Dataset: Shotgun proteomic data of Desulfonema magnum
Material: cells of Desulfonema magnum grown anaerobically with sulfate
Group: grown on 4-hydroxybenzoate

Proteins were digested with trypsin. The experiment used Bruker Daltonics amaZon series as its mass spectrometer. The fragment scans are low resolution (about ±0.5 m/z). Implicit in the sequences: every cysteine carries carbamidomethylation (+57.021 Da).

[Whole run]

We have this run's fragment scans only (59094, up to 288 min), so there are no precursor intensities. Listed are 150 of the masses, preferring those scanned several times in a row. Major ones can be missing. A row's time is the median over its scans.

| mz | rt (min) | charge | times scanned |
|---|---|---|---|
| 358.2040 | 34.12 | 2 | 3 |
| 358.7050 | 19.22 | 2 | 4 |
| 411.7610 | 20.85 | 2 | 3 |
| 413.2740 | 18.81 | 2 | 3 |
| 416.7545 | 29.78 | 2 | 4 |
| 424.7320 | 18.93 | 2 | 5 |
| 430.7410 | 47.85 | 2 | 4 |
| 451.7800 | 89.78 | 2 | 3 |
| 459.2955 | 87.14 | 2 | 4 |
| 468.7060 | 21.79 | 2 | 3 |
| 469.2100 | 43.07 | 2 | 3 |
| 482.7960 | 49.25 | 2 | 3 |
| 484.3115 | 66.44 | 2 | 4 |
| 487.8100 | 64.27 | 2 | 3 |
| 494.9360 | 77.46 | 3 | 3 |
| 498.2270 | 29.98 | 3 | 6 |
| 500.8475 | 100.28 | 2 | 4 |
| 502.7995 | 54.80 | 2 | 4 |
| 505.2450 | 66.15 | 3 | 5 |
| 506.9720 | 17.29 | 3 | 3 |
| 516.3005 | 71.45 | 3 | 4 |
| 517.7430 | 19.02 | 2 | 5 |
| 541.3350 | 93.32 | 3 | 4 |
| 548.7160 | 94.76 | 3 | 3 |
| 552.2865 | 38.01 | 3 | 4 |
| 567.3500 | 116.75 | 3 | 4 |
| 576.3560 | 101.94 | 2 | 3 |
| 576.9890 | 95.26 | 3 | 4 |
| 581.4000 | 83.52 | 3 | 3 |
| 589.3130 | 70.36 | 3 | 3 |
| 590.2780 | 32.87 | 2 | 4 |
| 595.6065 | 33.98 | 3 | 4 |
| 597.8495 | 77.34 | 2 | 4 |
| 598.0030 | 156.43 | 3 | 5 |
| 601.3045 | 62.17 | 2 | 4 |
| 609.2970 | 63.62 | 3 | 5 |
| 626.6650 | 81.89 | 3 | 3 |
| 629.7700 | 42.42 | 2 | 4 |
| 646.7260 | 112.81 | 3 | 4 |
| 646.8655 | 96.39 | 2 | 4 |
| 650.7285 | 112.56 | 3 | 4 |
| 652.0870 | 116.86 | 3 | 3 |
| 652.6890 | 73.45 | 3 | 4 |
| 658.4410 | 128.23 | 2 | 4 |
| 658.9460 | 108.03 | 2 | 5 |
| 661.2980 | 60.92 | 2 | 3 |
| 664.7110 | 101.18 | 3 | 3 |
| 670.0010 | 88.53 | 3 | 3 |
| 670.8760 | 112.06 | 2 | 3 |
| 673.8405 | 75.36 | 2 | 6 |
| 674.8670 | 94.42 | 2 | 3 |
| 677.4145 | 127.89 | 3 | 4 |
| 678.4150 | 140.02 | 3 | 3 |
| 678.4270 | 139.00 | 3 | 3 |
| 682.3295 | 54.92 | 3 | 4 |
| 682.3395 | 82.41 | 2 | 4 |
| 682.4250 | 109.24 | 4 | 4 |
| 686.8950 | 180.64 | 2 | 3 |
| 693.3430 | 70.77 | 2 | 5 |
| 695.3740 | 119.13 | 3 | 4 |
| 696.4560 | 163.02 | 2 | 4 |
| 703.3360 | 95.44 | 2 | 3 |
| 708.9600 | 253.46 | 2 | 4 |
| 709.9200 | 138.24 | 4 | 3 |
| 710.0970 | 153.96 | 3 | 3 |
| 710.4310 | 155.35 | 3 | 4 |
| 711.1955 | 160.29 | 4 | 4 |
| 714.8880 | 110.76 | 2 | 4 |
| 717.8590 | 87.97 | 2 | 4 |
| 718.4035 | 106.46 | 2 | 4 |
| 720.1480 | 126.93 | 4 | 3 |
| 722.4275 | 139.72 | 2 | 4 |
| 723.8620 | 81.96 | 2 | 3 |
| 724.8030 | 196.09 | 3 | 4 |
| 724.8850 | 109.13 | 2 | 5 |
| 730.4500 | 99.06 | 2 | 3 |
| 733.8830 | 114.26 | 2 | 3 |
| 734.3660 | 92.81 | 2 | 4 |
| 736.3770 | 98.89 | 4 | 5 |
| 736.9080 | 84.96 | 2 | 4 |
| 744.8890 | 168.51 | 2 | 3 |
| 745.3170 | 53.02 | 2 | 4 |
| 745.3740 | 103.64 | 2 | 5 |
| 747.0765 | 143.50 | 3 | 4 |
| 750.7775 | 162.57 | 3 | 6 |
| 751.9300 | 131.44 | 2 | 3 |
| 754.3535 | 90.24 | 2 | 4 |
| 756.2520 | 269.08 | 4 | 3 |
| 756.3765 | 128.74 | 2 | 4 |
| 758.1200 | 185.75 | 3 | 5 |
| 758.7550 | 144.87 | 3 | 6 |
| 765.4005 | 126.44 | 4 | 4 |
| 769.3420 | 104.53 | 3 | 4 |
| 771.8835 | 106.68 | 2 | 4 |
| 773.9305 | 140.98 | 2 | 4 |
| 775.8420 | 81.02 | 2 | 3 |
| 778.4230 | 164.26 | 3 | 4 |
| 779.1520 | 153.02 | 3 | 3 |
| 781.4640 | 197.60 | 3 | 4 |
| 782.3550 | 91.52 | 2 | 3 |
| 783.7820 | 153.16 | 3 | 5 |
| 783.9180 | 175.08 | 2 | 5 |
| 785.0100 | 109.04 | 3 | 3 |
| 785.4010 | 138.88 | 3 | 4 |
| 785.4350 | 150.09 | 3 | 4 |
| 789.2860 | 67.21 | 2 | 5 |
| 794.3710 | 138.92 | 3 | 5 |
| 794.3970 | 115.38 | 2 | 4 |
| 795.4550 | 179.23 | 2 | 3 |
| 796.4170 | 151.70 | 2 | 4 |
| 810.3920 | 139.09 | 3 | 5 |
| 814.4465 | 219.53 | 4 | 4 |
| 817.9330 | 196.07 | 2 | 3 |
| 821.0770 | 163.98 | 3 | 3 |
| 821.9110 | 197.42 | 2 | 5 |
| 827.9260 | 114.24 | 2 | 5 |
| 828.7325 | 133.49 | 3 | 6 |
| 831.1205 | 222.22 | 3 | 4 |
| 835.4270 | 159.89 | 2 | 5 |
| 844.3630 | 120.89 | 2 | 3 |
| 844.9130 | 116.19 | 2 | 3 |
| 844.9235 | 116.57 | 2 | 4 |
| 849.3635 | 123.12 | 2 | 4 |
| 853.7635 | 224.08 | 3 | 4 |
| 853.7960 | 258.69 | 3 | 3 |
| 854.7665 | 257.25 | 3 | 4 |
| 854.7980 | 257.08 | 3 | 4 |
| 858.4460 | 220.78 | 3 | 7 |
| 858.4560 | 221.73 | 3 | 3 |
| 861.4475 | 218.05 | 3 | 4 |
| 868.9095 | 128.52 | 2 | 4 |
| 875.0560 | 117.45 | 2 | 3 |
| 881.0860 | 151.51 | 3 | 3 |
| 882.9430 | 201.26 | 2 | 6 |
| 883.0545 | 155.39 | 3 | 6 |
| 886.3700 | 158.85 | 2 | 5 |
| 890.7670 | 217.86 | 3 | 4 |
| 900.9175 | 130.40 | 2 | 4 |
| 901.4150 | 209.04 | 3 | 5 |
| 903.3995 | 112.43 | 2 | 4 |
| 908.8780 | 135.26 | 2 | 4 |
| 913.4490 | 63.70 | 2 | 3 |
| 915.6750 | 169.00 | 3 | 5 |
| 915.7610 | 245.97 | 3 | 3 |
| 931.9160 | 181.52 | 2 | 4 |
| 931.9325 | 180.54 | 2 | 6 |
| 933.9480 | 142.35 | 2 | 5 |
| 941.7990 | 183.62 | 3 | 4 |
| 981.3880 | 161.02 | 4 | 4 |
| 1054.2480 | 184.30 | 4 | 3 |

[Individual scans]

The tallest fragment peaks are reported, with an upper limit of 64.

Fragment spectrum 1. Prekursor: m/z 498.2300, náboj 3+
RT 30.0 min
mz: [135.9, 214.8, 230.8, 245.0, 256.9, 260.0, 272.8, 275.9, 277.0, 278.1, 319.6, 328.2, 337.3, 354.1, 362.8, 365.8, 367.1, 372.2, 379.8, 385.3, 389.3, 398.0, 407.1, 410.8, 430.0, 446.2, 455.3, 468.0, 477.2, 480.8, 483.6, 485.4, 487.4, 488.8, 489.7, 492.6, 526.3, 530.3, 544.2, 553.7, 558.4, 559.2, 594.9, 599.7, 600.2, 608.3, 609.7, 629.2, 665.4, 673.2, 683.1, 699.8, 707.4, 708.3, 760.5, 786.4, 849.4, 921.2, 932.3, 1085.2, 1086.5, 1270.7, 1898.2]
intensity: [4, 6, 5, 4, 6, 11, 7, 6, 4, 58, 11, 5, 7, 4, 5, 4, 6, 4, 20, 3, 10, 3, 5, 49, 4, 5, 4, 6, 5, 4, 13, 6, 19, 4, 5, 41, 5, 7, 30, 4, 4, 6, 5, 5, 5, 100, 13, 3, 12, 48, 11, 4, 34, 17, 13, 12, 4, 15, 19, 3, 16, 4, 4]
Ranking:
#1 TREGNDLYHEMK: very high
Fragment annotation: y4²⁺ 272.8, y2 278.1, b6-H2O²⁺ 328.2, b6²⁺ 337.3, y5²⁺ 354.1, y3-H2O 389.3, y6²⁺ 410.8, precursor-H2O³⁺ 492.6, y4-H2O 526.3, a5 530.3, y4 544.2, y9²⁺ 553.7, b5 558.4, b10²⁺ 608.3, y10-NH3²⁺ or y10-H2O²⁺ 609.7, b6 673.2, y5 707.4, y5 isotope 708.3, b7 786.4, b9 1086.5

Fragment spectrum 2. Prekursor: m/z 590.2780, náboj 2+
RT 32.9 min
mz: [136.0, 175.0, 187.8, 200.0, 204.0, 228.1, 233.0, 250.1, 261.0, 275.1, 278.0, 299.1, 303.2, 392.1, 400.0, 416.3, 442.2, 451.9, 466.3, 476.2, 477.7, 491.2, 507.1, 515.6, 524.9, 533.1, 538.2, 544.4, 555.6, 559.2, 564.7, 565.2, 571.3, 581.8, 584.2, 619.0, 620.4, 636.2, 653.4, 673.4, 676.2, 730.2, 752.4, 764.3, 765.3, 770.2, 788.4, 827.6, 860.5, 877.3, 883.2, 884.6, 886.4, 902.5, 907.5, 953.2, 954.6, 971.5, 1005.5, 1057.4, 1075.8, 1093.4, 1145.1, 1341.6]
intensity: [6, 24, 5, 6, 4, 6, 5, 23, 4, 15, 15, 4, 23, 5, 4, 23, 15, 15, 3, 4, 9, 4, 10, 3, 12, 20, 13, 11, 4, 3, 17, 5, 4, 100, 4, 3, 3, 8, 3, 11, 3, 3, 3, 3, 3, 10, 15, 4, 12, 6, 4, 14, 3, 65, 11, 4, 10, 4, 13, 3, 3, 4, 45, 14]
Ranking:
#1 NYNDEQLQR: very high
Fragment annotation: immonium Y 136.0, y1 175.0, a2 250.1, b2 278.0, y2 303.2, b3 392.1, y3 416.3, y7²⁺ 451.9, b4 507.1, y4 544.4, b5 636.2, y5 673.4, b6 764.3, y6 788.4, b7 877.3, y7 902.5, b8 1005.5

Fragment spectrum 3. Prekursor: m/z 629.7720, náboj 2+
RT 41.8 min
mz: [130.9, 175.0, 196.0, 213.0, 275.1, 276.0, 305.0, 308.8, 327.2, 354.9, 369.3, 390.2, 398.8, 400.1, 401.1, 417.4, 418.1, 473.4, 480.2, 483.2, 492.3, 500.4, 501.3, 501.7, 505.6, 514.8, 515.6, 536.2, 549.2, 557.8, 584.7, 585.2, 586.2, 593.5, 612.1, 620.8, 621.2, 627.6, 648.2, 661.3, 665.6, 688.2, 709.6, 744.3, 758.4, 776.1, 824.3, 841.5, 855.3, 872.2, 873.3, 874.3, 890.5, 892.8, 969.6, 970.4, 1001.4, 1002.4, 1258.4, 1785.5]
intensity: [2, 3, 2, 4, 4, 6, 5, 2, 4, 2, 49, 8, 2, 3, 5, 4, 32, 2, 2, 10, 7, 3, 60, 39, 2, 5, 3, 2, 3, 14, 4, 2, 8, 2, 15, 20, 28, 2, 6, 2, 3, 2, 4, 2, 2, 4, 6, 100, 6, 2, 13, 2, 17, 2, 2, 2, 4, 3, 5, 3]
Ranking:
#1 SGLCPTCNPPR: very high
Fragment annotation: y1 175.0, y3 369.3, a4 390.2, b4-H2O 400.1, b4-NH3 401.1, b4 418.1, y4 483.2, y8-H2O²⁺ 492.3, y8²⁺ 501.3, y9²⁺ 557.8, y10²⁺ 586.2, precursor-H2O²⁺ 620.8, y6 744.3, b7-H2O 758.4, b7 776.1, y7-NH3 824.3, y7 841.5, b8-H2O 872.2, b8-NH3 873.3, b8-NH3 isotope 874.3, b8 890.5, b9-NH3 970.4, y8 1001.4, y8 isotope 1002.4

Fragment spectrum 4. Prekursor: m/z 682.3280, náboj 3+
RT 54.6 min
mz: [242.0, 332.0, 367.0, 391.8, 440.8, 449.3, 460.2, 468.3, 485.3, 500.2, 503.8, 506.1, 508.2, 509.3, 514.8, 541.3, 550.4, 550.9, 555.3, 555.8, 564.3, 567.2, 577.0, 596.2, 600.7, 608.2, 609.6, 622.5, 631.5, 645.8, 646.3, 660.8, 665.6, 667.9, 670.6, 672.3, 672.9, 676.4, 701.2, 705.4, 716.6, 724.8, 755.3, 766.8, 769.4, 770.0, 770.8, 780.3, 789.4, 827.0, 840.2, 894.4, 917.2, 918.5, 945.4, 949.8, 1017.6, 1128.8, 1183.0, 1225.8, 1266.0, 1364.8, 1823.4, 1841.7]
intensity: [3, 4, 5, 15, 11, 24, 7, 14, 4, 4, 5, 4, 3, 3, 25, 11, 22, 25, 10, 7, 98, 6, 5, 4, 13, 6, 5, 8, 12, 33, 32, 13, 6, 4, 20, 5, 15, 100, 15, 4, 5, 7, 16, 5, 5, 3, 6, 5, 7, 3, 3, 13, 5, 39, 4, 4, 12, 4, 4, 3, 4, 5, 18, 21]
Ranking:
#1 GTVHLHHDMVYASETYGK: very high
Fragment annotation: b7²⁺ 391.8, b8²⁺ 449.3, y4 468.3, b5 508.2, y9²⁺ 509.3, b9²⁺ 514.8, b10-H2O²⁺ 555.3, b10²⁺ 564.3, b11²⁺ 645.8, precursor-H2O³⁺ 676.4, y12²⁺ 701.2, b13²⁺ 724.8, y7 755.3, y13²⁺ 769.4, b14²⁺ 789.4, b15²⁺ 840.2, y15²⁺ 894.4, y8 918.5, y9 1017.6, b16 1841.7

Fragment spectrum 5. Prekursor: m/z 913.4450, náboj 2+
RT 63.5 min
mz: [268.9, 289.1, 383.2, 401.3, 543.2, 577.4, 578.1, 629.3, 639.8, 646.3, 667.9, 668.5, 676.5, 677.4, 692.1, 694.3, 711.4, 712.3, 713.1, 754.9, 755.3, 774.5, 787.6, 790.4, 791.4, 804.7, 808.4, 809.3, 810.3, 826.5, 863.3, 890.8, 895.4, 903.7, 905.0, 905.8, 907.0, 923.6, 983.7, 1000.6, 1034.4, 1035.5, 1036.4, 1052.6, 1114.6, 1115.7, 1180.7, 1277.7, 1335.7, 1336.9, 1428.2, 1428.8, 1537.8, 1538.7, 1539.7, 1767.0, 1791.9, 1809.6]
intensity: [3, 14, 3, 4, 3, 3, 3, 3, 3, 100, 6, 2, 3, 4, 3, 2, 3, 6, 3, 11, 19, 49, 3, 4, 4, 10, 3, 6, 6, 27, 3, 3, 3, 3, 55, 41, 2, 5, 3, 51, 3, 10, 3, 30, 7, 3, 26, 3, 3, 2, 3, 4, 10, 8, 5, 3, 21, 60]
Ranking:
#1 AFVSSGYNPEKPMENR: very high
Fragment annotation: y2 289.1, y3-NH3 401.3, y5-NH3 629.3, y5 646.3, y11²⁺ 667.9, b7-H2O 694.3, y12²⁺ 711.4, b7 712.3, b7 isotope 713.1, y13²⁺ 755.3, y6 774.5, y14²⁺ 804.7, b8-H2O 808.4, b8-NH3 809.3, b8 826.5, y7 903.7, b9 923.6, y8 1000.6, b10-H2O 1034.4, b10-NH3 1035.5, b10-NH3 isotope 1036.4, b10 1052.6, y9 1114.6, y9 isotope 1115.7, b11 1180.7, b14 1537.8, b14 isotope 1538.7

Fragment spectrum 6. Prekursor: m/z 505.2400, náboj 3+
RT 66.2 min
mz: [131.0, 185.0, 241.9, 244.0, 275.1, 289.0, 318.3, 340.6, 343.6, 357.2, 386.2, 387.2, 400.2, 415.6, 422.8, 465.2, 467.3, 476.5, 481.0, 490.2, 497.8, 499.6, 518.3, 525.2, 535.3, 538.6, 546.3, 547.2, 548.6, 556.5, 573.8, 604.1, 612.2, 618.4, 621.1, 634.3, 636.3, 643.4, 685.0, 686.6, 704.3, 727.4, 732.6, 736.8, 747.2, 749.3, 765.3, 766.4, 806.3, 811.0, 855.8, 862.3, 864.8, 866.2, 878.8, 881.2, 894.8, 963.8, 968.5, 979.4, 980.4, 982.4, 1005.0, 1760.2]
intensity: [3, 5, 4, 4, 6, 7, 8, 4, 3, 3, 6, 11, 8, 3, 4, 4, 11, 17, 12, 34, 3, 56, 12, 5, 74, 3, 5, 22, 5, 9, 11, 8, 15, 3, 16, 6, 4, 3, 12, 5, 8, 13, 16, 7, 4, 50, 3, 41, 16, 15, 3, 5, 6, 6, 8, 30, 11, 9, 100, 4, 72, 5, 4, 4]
Ranking:
#1 DDHPGVQMVMEQK: very high
Fragment annotation: y2 275.1, y3-H2O 386.2, y3-NH3 387.2, b4 465.2, y12³⁺ 467.3, b9²⁺ 490.2, precursor-H2O³⁺ 499.6, y4-NH3 518.3, y9²⁺ 525.2, y4 535.3, b10-NH3²⁺ or b10-H2O²⁺ 547.2, y10²⁺ 573.8, b6 621.1, y5 634.3, b7 749.3, y6 765.3, b8-H2O 862.3, b9 979.4

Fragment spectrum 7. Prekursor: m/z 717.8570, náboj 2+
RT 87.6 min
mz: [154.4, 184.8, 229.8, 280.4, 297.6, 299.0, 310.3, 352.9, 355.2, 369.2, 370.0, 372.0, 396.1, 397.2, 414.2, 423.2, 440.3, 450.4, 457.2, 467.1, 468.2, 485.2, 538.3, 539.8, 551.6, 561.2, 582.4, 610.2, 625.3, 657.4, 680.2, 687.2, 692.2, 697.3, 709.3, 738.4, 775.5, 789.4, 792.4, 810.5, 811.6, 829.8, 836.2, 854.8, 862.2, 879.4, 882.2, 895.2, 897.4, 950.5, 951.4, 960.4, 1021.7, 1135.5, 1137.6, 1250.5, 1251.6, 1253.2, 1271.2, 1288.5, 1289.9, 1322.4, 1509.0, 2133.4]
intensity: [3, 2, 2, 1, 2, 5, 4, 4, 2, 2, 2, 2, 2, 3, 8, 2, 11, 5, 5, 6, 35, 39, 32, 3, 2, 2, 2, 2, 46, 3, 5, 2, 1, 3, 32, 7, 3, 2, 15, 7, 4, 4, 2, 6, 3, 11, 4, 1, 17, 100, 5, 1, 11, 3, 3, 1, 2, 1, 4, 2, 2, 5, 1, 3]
Ranking:
#1 LADNAPDLSPMYK: very high
Fragment annotation: y2 310.3, b4-NH3 397.2, b4 414.2, y3-H2O 423.2, a5 457.2, b5-NH3 468.2, b5 485.2, y4 538.3, b6 582.4, y5 625.3, b7-NH3 680.2, b7 697.3, precursor-H2O²⁺ 709.3, y6 738.4, b8-H2O 792.4, b8 810.5, b8 isotope 811.6, b9-H2O 879.4, b9 897.4, y8 950.5, y8 isotope 951.4, y9 1021.7, y10 1135.5

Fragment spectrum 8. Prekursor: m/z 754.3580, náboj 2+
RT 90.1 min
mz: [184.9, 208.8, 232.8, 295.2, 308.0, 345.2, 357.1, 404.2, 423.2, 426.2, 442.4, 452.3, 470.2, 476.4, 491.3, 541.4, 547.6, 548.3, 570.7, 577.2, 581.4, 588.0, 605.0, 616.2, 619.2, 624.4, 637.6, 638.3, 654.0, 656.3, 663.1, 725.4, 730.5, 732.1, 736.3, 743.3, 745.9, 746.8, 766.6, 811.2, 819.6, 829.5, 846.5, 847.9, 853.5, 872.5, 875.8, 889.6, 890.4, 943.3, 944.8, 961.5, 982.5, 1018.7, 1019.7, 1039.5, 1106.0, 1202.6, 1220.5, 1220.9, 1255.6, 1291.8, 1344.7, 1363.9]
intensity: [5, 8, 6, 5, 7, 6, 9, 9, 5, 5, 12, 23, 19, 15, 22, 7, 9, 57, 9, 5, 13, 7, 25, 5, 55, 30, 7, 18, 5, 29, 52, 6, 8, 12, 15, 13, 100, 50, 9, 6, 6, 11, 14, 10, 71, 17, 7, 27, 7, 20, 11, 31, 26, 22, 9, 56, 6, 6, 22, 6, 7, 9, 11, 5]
Ranking:
#1 ALNGLGESFAGSDAAK: very high
Fragment annotation: y4 404.2, b5-NH3 452.3, y5 491.3, y6 548.3, y7 619.2, b7-NH3 638.3, b8-NH3 725.4, y9 853.5, b9-NH3 872.5, b9 889.6, y10 982.5, y11 1039.5, b13-NH3 1202.6, b15-NH3 1344.7

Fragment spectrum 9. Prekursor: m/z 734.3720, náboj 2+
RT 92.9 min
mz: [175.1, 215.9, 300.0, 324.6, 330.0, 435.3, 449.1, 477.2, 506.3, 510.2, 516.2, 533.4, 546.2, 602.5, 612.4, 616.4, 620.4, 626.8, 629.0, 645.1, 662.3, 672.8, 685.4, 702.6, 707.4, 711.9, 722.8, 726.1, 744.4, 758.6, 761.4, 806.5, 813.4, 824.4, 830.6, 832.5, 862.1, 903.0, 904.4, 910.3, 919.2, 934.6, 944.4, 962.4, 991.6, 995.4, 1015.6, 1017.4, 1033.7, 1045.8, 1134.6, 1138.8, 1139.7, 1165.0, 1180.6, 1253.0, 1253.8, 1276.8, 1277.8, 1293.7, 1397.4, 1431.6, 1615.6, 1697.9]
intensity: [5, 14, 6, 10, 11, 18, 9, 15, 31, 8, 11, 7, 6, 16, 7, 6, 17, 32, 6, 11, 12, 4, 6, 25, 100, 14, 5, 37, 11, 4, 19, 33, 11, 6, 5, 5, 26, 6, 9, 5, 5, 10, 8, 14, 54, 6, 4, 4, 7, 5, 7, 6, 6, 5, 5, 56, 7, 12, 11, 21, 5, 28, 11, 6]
Ranking:
#1 SQNFGQVSNAFIR: very high
Fragment annotation: y1 175.1, b3 330.0, y3 435.3, b4 477.2, y4 506.3, b5-H2O 516.2, y5 620.4, y11²⁺ 626.8, b6 662.3, y6 707.4, b7-NH3 744.4, b7 761.4, y7 806.5, y8 934.6, b9-H2O 944.4, b9 962.4, y9 991.6, b10-H2O 1015.6, b10 1033.7, y10 1138.8, y10 isotope 1139.7, b11 1180.6, b12 1293.7

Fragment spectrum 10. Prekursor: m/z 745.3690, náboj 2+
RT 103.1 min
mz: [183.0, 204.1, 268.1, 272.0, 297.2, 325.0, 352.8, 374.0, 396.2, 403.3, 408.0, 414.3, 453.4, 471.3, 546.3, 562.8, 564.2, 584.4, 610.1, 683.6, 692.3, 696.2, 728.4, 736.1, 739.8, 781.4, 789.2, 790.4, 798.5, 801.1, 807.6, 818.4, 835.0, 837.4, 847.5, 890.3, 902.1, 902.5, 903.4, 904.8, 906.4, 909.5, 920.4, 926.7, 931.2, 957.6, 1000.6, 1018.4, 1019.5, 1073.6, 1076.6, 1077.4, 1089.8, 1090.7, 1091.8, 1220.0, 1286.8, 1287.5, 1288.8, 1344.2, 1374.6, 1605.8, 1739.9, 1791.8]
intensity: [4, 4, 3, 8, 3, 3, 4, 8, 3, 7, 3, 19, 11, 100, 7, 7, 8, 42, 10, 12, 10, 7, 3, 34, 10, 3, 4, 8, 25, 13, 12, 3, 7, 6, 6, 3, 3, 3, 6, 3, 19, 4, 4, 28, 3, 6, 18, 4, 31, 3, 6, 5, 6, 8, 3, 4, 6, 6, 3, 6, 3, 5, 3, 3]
Ranking:
#1 VGDEYQDVIGPLGK: very high
Fragment annotation: y2 204.1, y4 414.3, y5-H2O 453.4, y5 471.3, b5-H2O 546.3, b5 564.2, y6 584.4, y11²⁺ 610.1, y7 683.6, b6 692.3, precursor-H2O²⁺ 736.1, y8-NH3 781.4, b7-NH3 790.4, y8 798.5, b8 906.4, y9-NH3 909.5, y9 926.7, b9 1019.5, b10 1076.6, b10 isotope 1077.4, b12 1286.8

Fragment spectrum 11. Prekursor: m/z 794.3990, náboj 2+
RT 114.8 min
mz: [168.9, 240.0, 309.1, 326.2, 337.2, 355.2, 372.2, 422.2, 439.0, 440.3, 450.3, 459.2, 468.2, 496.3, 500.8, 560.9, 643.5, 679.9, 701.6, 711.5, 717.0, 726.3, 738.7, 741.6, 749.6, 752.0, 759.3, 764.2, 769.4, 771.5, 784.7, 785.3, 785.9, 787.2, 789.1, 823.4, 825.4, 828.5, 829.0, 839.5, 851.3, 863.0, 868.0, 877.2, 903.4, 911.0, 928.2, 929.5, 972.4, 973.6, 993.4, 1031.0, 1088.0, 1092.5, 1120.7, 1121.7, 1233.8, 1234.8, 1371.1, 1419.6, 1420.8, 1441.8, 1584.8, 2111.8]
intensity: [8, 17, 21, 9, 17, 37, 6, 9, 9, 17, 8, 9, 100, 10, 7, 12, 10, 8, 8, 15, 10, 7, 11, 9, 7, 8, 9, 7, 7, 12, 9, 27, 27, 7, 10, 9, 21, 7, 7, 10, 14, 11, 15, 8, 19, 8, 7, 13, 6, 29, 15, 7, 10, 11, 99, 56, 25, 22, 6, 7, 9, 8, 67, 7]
Ranking:
#1 PAADLPPSLMVYDAK: very high
Fragment annotation: b2 168.9, b3 240.0, b4-H2O 337.2, b4 355.2, a5 440.3, b5-H2O 450.3, b5 468.2, y4 496.3, y10²⁺ 560.9, y13-H2O²⁺ 701.6, y6 726.3, b8 749.6, precursor-H2O²⁺ 785.3, y7 839.5, b10 993.4, b11 1092.5, y10 1120.7, y10 isotope 1121.7, y11 1233.8, y11 isotope 1234.8, y13 1419.6, b14 1441.8

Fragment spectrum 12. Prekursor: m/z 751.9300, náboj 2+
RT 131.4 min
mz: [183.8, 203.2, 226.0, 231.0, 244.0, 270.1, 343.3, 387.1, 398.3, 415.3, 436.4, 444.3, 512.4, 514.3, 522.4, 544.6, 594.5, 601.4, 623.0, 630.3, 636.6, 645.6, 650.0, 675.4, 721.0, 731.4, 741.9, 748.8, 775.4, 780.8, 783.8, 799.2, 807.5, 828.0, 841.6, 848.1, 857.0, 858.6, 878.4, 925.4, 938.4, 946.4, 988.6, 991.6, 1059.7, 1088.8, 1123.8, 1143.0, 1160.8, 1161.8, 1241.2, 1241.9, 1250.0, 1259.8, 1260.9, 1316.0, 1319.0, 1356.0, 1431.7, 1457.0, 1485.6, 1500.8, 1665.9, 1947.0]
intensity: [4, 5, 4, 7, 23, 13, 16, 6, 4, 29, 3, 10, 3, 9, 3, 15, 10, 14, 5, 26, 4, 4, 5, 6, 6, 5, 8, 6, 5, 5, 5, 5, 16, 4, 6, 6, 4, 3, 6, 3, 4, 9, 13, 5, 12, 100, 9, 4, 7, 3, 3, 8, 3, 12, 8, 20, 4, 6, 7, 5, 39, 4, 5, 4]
Ranking:
#1 ALMVPLAEYATVPK: very high
Fragment annotation: y2 244.0, y3 343.3, b4-NH3 398.3, b4 415.3, y4 444.3, b5 512.4, y10²⁺ 544.6, y11²⁺ 594.5, y7 807.5, y8 878.4, b9 988.6, y9 991.6, b10 1059.7, y10 1088.8, b11 1160.8, b11 isotope 1161.8, b12-H2O 1241.9, b12 1259.8, b12 isotope 1260.9, y13 1431.7

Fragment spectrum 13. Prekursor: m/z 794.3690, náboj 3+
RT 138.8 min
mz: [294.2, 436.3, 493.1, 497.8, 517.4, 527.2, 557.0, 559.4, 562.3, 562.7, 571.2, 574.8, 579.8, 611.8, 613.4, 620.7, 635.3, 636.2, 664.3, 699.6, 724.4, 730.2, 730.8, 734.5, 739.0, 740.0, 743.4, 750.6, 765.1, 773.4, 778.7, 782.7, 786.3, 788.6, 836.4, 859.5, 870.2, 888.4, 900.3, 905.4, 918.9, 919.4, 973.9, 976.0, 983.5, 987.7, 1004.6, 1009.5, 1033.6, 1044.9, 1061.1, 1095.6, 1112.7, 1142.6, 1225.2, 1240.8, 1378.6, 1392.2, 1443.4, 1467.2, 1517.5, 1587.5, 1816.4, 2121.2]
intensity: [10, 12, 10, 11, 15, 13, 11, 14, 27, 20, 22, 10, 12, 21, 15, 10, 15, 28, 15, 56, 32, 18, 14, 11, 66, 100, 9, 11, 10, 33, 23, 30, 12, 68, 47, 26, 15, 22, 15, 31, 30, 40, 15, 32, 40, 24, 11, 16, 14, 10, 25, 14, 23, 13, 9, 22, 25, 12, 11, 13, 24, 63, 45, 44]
Ranking:
#1 YPGNLCAEVHQEFGDVEAAFK: very high
Fragment annotation: y2 294.2, y4 436.3, y13³⁺ 493.1, a5 517.4, b5-H2O 527.2, y10²⁺ 557.0, b10-H2O²⁺ 562.3, b10²⁺ 571.2, y11-H2O²⁺ 611.8, y16³⁺ 613.4, y11²⁺ 620.7, b11²⁺ 635.3, y6 664.3, b12²⁺ 699.6, y13²⁺ 739.0, y20³⁺ 740.0, b13²⁺ 773.4, precursor-H2O³⁺ 788.6, y8 836.4, b15²⁺ 859.5, b8-NH3 888.4, b8 905.4, y16²⁺ 919.4, b17²⁺ 973.9, y9 983.5, b9 1004.6, b19²⁺ 1044.9, y19²⁺ 1061.1, y10-NH3 1095.6, y10 1112.7, y11 1240.8, y19 2121.2

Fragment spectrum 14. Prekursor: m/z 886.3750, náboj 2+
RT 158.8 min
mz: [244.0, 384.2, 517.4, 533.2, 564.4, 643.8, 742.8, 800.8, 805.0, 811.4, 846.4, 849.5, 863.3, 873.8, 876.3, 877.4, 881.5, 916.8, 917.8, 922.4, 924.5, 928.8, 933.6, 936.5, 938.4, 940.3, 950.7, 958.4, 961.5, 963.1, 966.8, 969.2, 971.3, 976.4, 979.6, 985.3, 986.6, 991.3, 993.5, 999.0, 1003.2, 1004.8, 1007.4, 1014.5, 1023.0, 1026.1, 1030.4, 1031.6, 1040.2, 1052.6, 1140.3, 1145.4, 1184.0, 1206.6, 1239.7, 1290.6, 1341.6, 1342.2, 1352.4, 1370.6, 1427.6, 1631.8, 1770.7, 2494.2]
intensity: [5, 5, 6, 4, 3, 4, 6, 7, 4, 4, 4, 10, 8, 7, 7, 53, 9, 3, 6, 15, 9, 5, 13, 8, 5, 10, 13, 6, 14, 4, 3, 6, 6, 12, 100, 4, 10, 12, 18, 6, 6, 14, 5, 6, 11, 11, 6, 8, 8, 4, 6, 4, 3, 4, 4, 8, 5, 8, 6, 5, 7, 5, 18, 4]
Ranking:
#1 TWNMEMFAEVMGTPK: very high
Fragment annotation: y2 244.0, y13²⁺ 742.8, precursor-H2O²⁺ 877.4, b7-H2O 922.4, b7 940.3, y9-H2O 961.5, y9 979.6, b8-H2O 993.5, b9 1140.3, b12 1427.6

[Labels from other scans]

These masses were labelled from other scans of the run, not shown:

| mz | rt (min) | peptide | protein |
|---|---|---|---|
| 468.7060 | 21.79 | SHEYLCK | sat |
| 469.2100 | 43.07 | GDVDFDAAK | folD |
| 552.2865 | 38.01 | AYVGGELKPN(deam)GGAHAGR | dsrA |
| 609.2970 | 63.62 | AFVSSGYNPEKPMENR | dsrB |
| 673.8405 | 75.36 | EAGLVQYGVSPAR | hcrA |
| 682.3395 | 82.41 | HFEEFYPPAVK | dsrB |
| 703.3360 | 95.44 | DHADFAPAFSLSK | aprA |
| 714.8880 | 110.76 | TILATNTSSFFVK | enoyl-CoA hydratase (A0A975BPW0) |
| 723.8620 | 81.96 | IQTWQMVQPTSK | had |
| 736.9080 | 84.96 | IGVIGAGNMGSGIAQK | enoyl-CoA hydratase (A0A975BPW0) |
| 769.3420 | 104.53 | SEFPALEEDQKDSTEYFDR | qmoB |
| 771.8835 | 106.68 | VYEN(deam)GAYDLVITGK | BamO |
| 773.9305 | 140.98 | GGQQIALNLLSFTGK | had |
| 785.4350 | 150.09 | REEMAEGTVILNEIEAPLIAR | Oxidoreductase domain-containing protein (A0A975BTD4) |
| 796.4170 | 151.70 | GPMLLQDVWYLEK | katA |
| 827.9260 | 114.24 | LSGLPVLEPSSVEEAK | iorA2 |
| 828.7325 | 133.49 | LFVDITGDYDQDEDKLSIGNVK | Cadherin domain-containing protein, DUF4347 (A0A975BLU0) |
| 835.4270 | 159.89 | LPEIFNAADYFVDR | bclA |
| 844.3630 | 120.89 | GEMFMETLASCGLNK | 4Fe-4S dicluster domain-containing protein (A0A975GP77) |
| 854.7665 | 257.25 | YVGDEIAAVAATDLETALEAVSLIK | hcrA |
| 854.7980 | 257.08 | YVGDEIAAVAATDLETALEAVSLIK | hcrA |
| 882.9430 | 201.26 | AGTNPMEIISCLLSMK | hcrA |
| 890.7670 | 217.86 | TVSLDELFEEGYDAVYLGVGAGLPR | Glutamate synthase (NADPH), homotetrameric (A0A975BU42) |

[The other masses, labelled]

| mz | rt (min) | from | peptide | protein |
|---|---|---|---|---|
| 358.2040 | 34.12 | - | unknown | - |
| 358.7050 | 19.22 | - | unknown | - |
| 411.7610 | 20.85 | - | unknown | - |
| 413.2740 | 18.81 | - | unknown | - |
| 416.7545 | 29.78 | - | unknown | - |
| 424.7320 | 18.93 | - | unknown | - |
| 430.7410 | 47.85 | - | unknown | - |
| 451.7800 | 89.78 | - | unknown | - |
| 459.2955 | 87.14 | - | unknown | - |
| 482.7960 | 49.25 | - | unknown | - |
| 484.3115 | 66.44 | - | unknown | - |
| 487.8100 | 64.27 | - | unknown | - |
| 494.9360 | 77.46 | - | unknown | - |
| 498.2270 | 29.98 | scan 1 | TREGNDLYHEMK | atpD |
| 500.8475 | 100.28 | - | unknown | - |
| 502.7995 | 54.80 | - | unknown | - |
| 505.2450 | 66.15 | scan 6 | DDHPGVQMVMEQK | sat |
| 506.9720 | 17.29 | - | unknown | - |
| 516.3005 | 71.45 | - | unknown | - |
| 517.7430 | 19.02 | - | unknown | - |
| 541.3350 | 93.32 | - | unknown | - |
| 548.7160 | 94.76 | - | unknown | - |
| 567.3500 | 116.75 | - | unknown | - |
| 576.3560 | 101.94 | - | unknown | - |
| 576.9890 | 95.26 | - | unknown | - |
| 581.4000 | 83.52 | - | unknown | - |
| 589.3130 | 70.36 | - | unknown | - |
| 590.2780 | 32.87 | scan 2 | NYNDEQLQR | fhs |
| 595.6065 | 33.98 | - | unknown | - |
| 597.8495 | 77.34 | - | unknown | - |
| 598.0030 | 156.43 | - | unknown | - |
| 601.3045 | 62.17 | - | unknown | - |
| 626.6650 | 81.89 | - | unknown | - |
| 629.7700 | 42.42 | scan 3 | SGLCPTCNPPR | DUF5666 domain-containing protein (A0A975BFF6) |
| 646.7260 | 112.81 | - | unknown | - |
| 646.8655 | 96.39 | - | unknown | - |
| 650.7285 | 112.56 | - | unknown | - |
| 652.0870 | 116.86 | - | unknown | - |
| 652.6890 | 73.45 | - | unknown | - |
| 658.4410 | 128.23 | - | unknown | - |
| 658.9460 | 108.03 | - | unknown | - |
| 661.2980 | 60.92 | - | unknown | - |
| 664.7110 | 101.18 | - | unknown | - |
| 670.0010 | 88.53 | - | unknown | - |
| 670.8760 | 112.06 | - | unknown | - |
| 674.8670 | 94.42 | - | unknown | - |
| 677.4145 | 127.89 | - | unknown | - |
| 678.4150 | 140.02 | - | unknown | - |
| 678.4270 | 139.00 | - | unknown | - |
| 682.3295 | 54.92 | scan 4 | GTVHLHHDMVYASETYGK | bclA |
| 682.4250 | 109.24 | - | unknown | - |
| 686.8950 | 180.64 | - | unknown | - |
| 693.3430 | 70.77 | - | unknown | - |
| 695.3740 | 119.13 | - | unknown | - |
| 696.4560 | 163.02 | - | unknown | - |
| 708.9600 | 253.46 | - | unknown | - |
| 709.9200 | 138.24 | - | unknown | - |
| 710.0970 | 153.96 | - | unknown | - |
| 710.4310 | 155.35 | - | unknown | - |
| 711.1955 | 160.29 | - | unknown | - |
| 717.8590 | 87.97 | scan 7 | LADNAPDLSPMYK | atpA |
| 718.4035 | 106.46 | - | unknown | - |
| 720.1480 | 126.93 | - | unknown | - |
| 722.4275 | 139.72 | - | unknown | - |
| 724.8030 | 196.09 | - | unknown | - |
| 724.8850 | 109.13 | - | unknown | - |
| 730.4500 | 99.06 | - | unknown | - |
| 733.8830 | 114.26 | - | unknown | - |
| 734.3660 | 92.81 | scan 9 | SQNFGQVSNAFIR | TerD domain-containing protein (A0A975GTG2) |
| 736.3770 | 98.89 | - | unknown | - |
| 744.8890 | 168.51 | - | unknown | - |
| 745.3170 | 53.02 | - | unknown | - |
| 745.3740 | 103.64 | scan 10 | VGDEYQDVIGPLGK | Oxidoreductase domain-containing protein (A0A975BTD4) |
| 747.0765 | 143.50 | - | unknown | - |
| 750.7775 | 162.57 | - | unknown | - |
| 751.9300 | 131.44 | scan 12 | ALMVPLAEYATVPK | CBS domain-containing protein (A0A975BH42) |
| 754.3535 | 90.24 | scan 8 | ALNGLGESFAGSDAAK | aprA |
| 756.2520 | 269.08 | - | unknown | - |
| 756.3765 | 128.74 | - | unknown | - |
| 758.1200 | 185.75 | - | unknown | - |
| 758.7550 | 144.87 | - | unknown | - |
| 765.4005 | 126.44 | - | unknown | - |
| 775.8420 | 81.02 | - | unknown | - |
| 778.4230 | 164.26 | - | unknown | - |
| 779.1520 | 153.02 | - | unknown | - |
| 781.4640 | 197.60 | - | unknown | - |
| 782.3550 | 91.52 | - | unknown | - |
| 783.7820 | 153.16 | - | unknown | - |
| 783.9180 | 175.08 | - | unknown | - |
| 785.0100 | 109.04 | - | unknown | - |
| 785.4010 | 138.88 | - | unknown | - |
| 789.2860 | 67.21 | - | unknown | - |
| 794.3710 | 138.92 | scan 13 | YPGNLCAEVHQEFGDVEAAFK | hcrA |
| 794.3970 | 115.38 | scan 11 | PAADLPPSLMVYDAK | hcrB |
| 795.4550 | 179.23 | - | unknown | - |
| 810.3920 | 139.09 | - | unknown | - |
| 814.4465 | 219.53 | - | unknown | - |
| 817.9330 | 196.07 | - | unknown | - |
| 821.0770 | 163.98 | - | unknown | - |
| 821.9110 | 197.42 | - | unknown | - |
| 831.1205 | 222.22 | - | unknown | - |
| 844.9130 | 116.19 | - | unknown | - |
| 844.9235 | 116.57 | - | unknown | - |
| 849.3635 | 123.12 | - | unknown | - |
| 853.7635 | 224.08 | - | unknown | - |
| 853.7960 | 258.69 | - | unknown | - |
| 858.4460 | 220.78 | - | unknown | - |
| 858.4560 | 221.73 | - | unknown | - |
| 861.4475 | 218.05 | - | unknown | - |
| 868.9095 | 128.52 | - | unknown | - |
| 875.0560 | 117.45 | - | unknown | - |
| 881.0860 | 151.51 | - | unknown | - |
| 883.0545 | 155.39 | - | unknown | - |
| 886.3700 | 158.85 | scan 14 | TWNMEMFAEVMGTPK | oah |
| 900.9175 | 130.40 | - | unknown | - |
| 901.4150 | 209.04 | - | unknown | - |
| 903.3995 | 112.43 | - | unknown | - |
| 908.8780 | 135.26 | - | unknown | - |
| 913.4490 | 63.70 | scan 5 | AFVSSGYNPEKPMENR | dsrB |
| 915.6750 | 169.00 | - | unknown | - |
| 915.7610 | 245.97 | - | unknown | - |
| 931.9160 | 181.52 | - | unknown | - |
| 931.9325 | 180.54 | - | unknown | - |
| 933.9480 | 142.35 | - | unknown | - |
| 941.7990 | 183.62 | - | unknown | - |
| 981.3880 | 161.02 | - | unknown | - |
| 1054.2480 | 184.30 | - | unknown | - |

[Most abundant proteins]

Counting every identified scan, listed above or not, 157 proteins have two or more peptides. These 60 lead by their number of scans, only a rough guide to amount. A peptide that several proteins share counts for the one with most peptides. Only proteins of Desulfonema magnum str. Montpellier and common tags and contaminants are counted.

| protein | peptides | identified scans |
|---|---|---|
| Adenylylsulfate reductase, subunit alpha (aprA, A0A975BU68) | 21 | 88 |
| Adenylate kinase (adk, A0A975BKU8) | 5 | 70 |
| 4-hydroxybenzoyl-CoA reductase, alpha subunit (hcrA, A0A975BW57) | 15 | 49 |
| enoyl-CoA hydratase (dnm_055620, A0A975BPW0) | 17 | 40 |
| Benzoate-CoA ligase (bclA, A0A975BKL5) | 10 | 35 |
| 6-oxocyclohex-1-ene-1-carbonyl-CoA hydratase (oah, A0A975BRH0) | 13 | 33 |
| ATP synthase subunit alpha (atpA, A0A975BXY0) | 15 | 32 |
| Elongation factor Tu (tuf, A0A975BGK9) | 10 | 32 |
| Chaperonin GroEL (groL, A0A975BVW0) | 18 | 29 |
| ATP synthase subunit beta (atpD, A0A975BXK7) | 11 | 29 |
| sulfate adenylyltransferase (sat, A0A975BU56) | 13 | 28 |
| Formate-tetrahydrofolate ligase (fhs, A0A975BTN9) | 14 | 27 |
| Sulfite reductase, dissimilatory-type, subunit beta (dsrB, A0A975GSN7) | 8 | 26 |
| Oxidoreductase domain-containing protein (dnm_073740, A0A975BTD4) | 12 | 25 |
| Adenylylsulfate reductase, subunit beta (aprB, A0A975BTT8) | 7 | 25 |
| 2-amino-3,7-dideoxy-D-threo-hept-6-ulosonate synthase (aroA2, A0A975GNG0) | 10 | 23 |
| Bifunctional protein FolD (folD, A0A975GM66) | 9 | 23 |
| Quinone interacting membrane bound oxidoreductase, subunit B (qmoB, A0A975BTP3) | 16 | 22 |
| Sulfite reductase, dissimilatory-type, subunit alpha (dsrA, A0A975GRQ8) | 10 | 22 |
| Carbon monoxide dehydrogenase (cdhA1, A0A975BHE3) | 11 | 20 |
| 3-dehydroquinate synthase (aroB1, A0A975BLL5) | 9 | 16 |
| alcohol dehydrogenase (had, A0A975GQ62) | 7 | 16 |
| Cadherin domain-containing protein, DUF4347 (dnm_038860, A0A975BLU0) | 9 | 15 |
| Fumarate hydratase class I (fumA, A0A975BU05) | 8 | 14 |
| Electron transfer flavoprotein (dnm_006980, A0A975BGC6) | 7 | 14 |
| 4Fe-4S dicluster domain-containing protein (dnm_036620, A0A975GP77) | 10 | 13 |
| propanoyl-CoA C-acyltransferase (dnm_055560, A0A975BR19) | 9 | 13 |
| Propionate-CoA ligase (prpE2, A0A975BU89) | 8 | 13 |
| Phenylacetate-coenzyme A ligase (dnm_055680, A0A975BPV6) | 7 | 13 |
| Pyruvate carboxylase subunit B, PycB-like (dnm_059070, A0A975GQF6) | 9 | 12 |
| Glutaconyl-CoA decarboxylase, subunit alpha (gcdA, A0A975BV09) | 9 | 12 |
| Propionyl-CoA carboxylase beta chain (pccB, A0A975BR10) | 8 | 12 |
| Rubrerythrin (rbr2, A0A975BWH1) | 6 | 12 |
| 4-hydroxybenzoyl-CoA reductase, beta subunit (hcrB, A0A975BX01) | 5 | 12 |
| Acetate--CoA ligase (acsA1, A0A975BJM0) | 8 | 11 |
| Bacterial repeat domain-containing protein (dnm_093440, A0A975BXQ6) | 6 | 11 |
| Glutamate synthase (NADPH), homotetrameric (dnm_073720, A0A975BU42) | 9 | 10 |
| AMP-dependent synthetase/ligase (dnm_067740, A0A975BSC3) | 7 | 10 |
| Tungsten-containing aldehyde:ferredoxin oxidoreductase (bamB, A0A975BT57) | 6 | 10 |
| Chaperone protein DnaK (dnaK, A0A975BRW0) | 6 | 10 |
| Desulfoferrodoxin (dfx, A0A975BW55) | 6 | 10 |
| Electron transfer flavoprotein, subunit beta (BamO, A0A975GRI1) | 4 | 10 |
| CO-methylating acetyl-CoA synthase (cdhC, A0A975BGZ4) | 6 | 9 |
| DUF5666 domain-containing protein (dnm_004990, A0A975BFF6) | 6 | 9 |
| Acetyl-CoA acetyltransferase (dnm_074420, A0A975GRY0) | 6 | 9 |
| Pterin-binding domain-containing protein (dnm_013350, A0A975BHW6) | 4 | 9 |
| 2-dehydropantoate 2-reductase (dnm_025910, A0A975BJS9) | 2 | 9 |
| Phosphohydrolase (dnm_085580, A0A975BWB5) | 2 | 9 |
| Indolepyruvate oxidoreductase subunit IorA (iorA2, A0A975BQ53) | 6 | 8 |
| Acyl-CoA dehydrogenase (acdA1, A0A975GL43) | 6 | 8 |
| Acetyl-CoA decarbonylase/synthase complex, subunit delta (cdhD, A0A975BGJ1) | 4 | 8 |
| Electron transfer flavoprotein subunit alpha (BamP, A0A975BSN3) | 4 | 8 |
| 4-hydroxybenzoyl-CoA reductase, gamma subunit (hcrC, A0A975BW89) | 4 | 8 |
| Acyl-CoA dehydrogenase (acdA2, A0A975BLY8) | 6 | 7 |
| ATP synthase gamma chain (atpG, A0A975BWY2) | 6 | 7 |
| AMP binding domains-containing protein (dnm_037090, A0A975GNE0) | 5 | 7 |
| Catalase (katA, A0A975BKI2) | 5 | 7 |
| Beta-ketoacyl-ACP reductase (dnm_055550, A0A975BQT5) | 5 | 7 |
| Acetyl-CoA decarbonylase/synthase complex, subunit gamma (cdhE, A0A975BHJ2) | 4 | 7 |
| Enolase (eno, A0A975GL54) | 3 | 7 |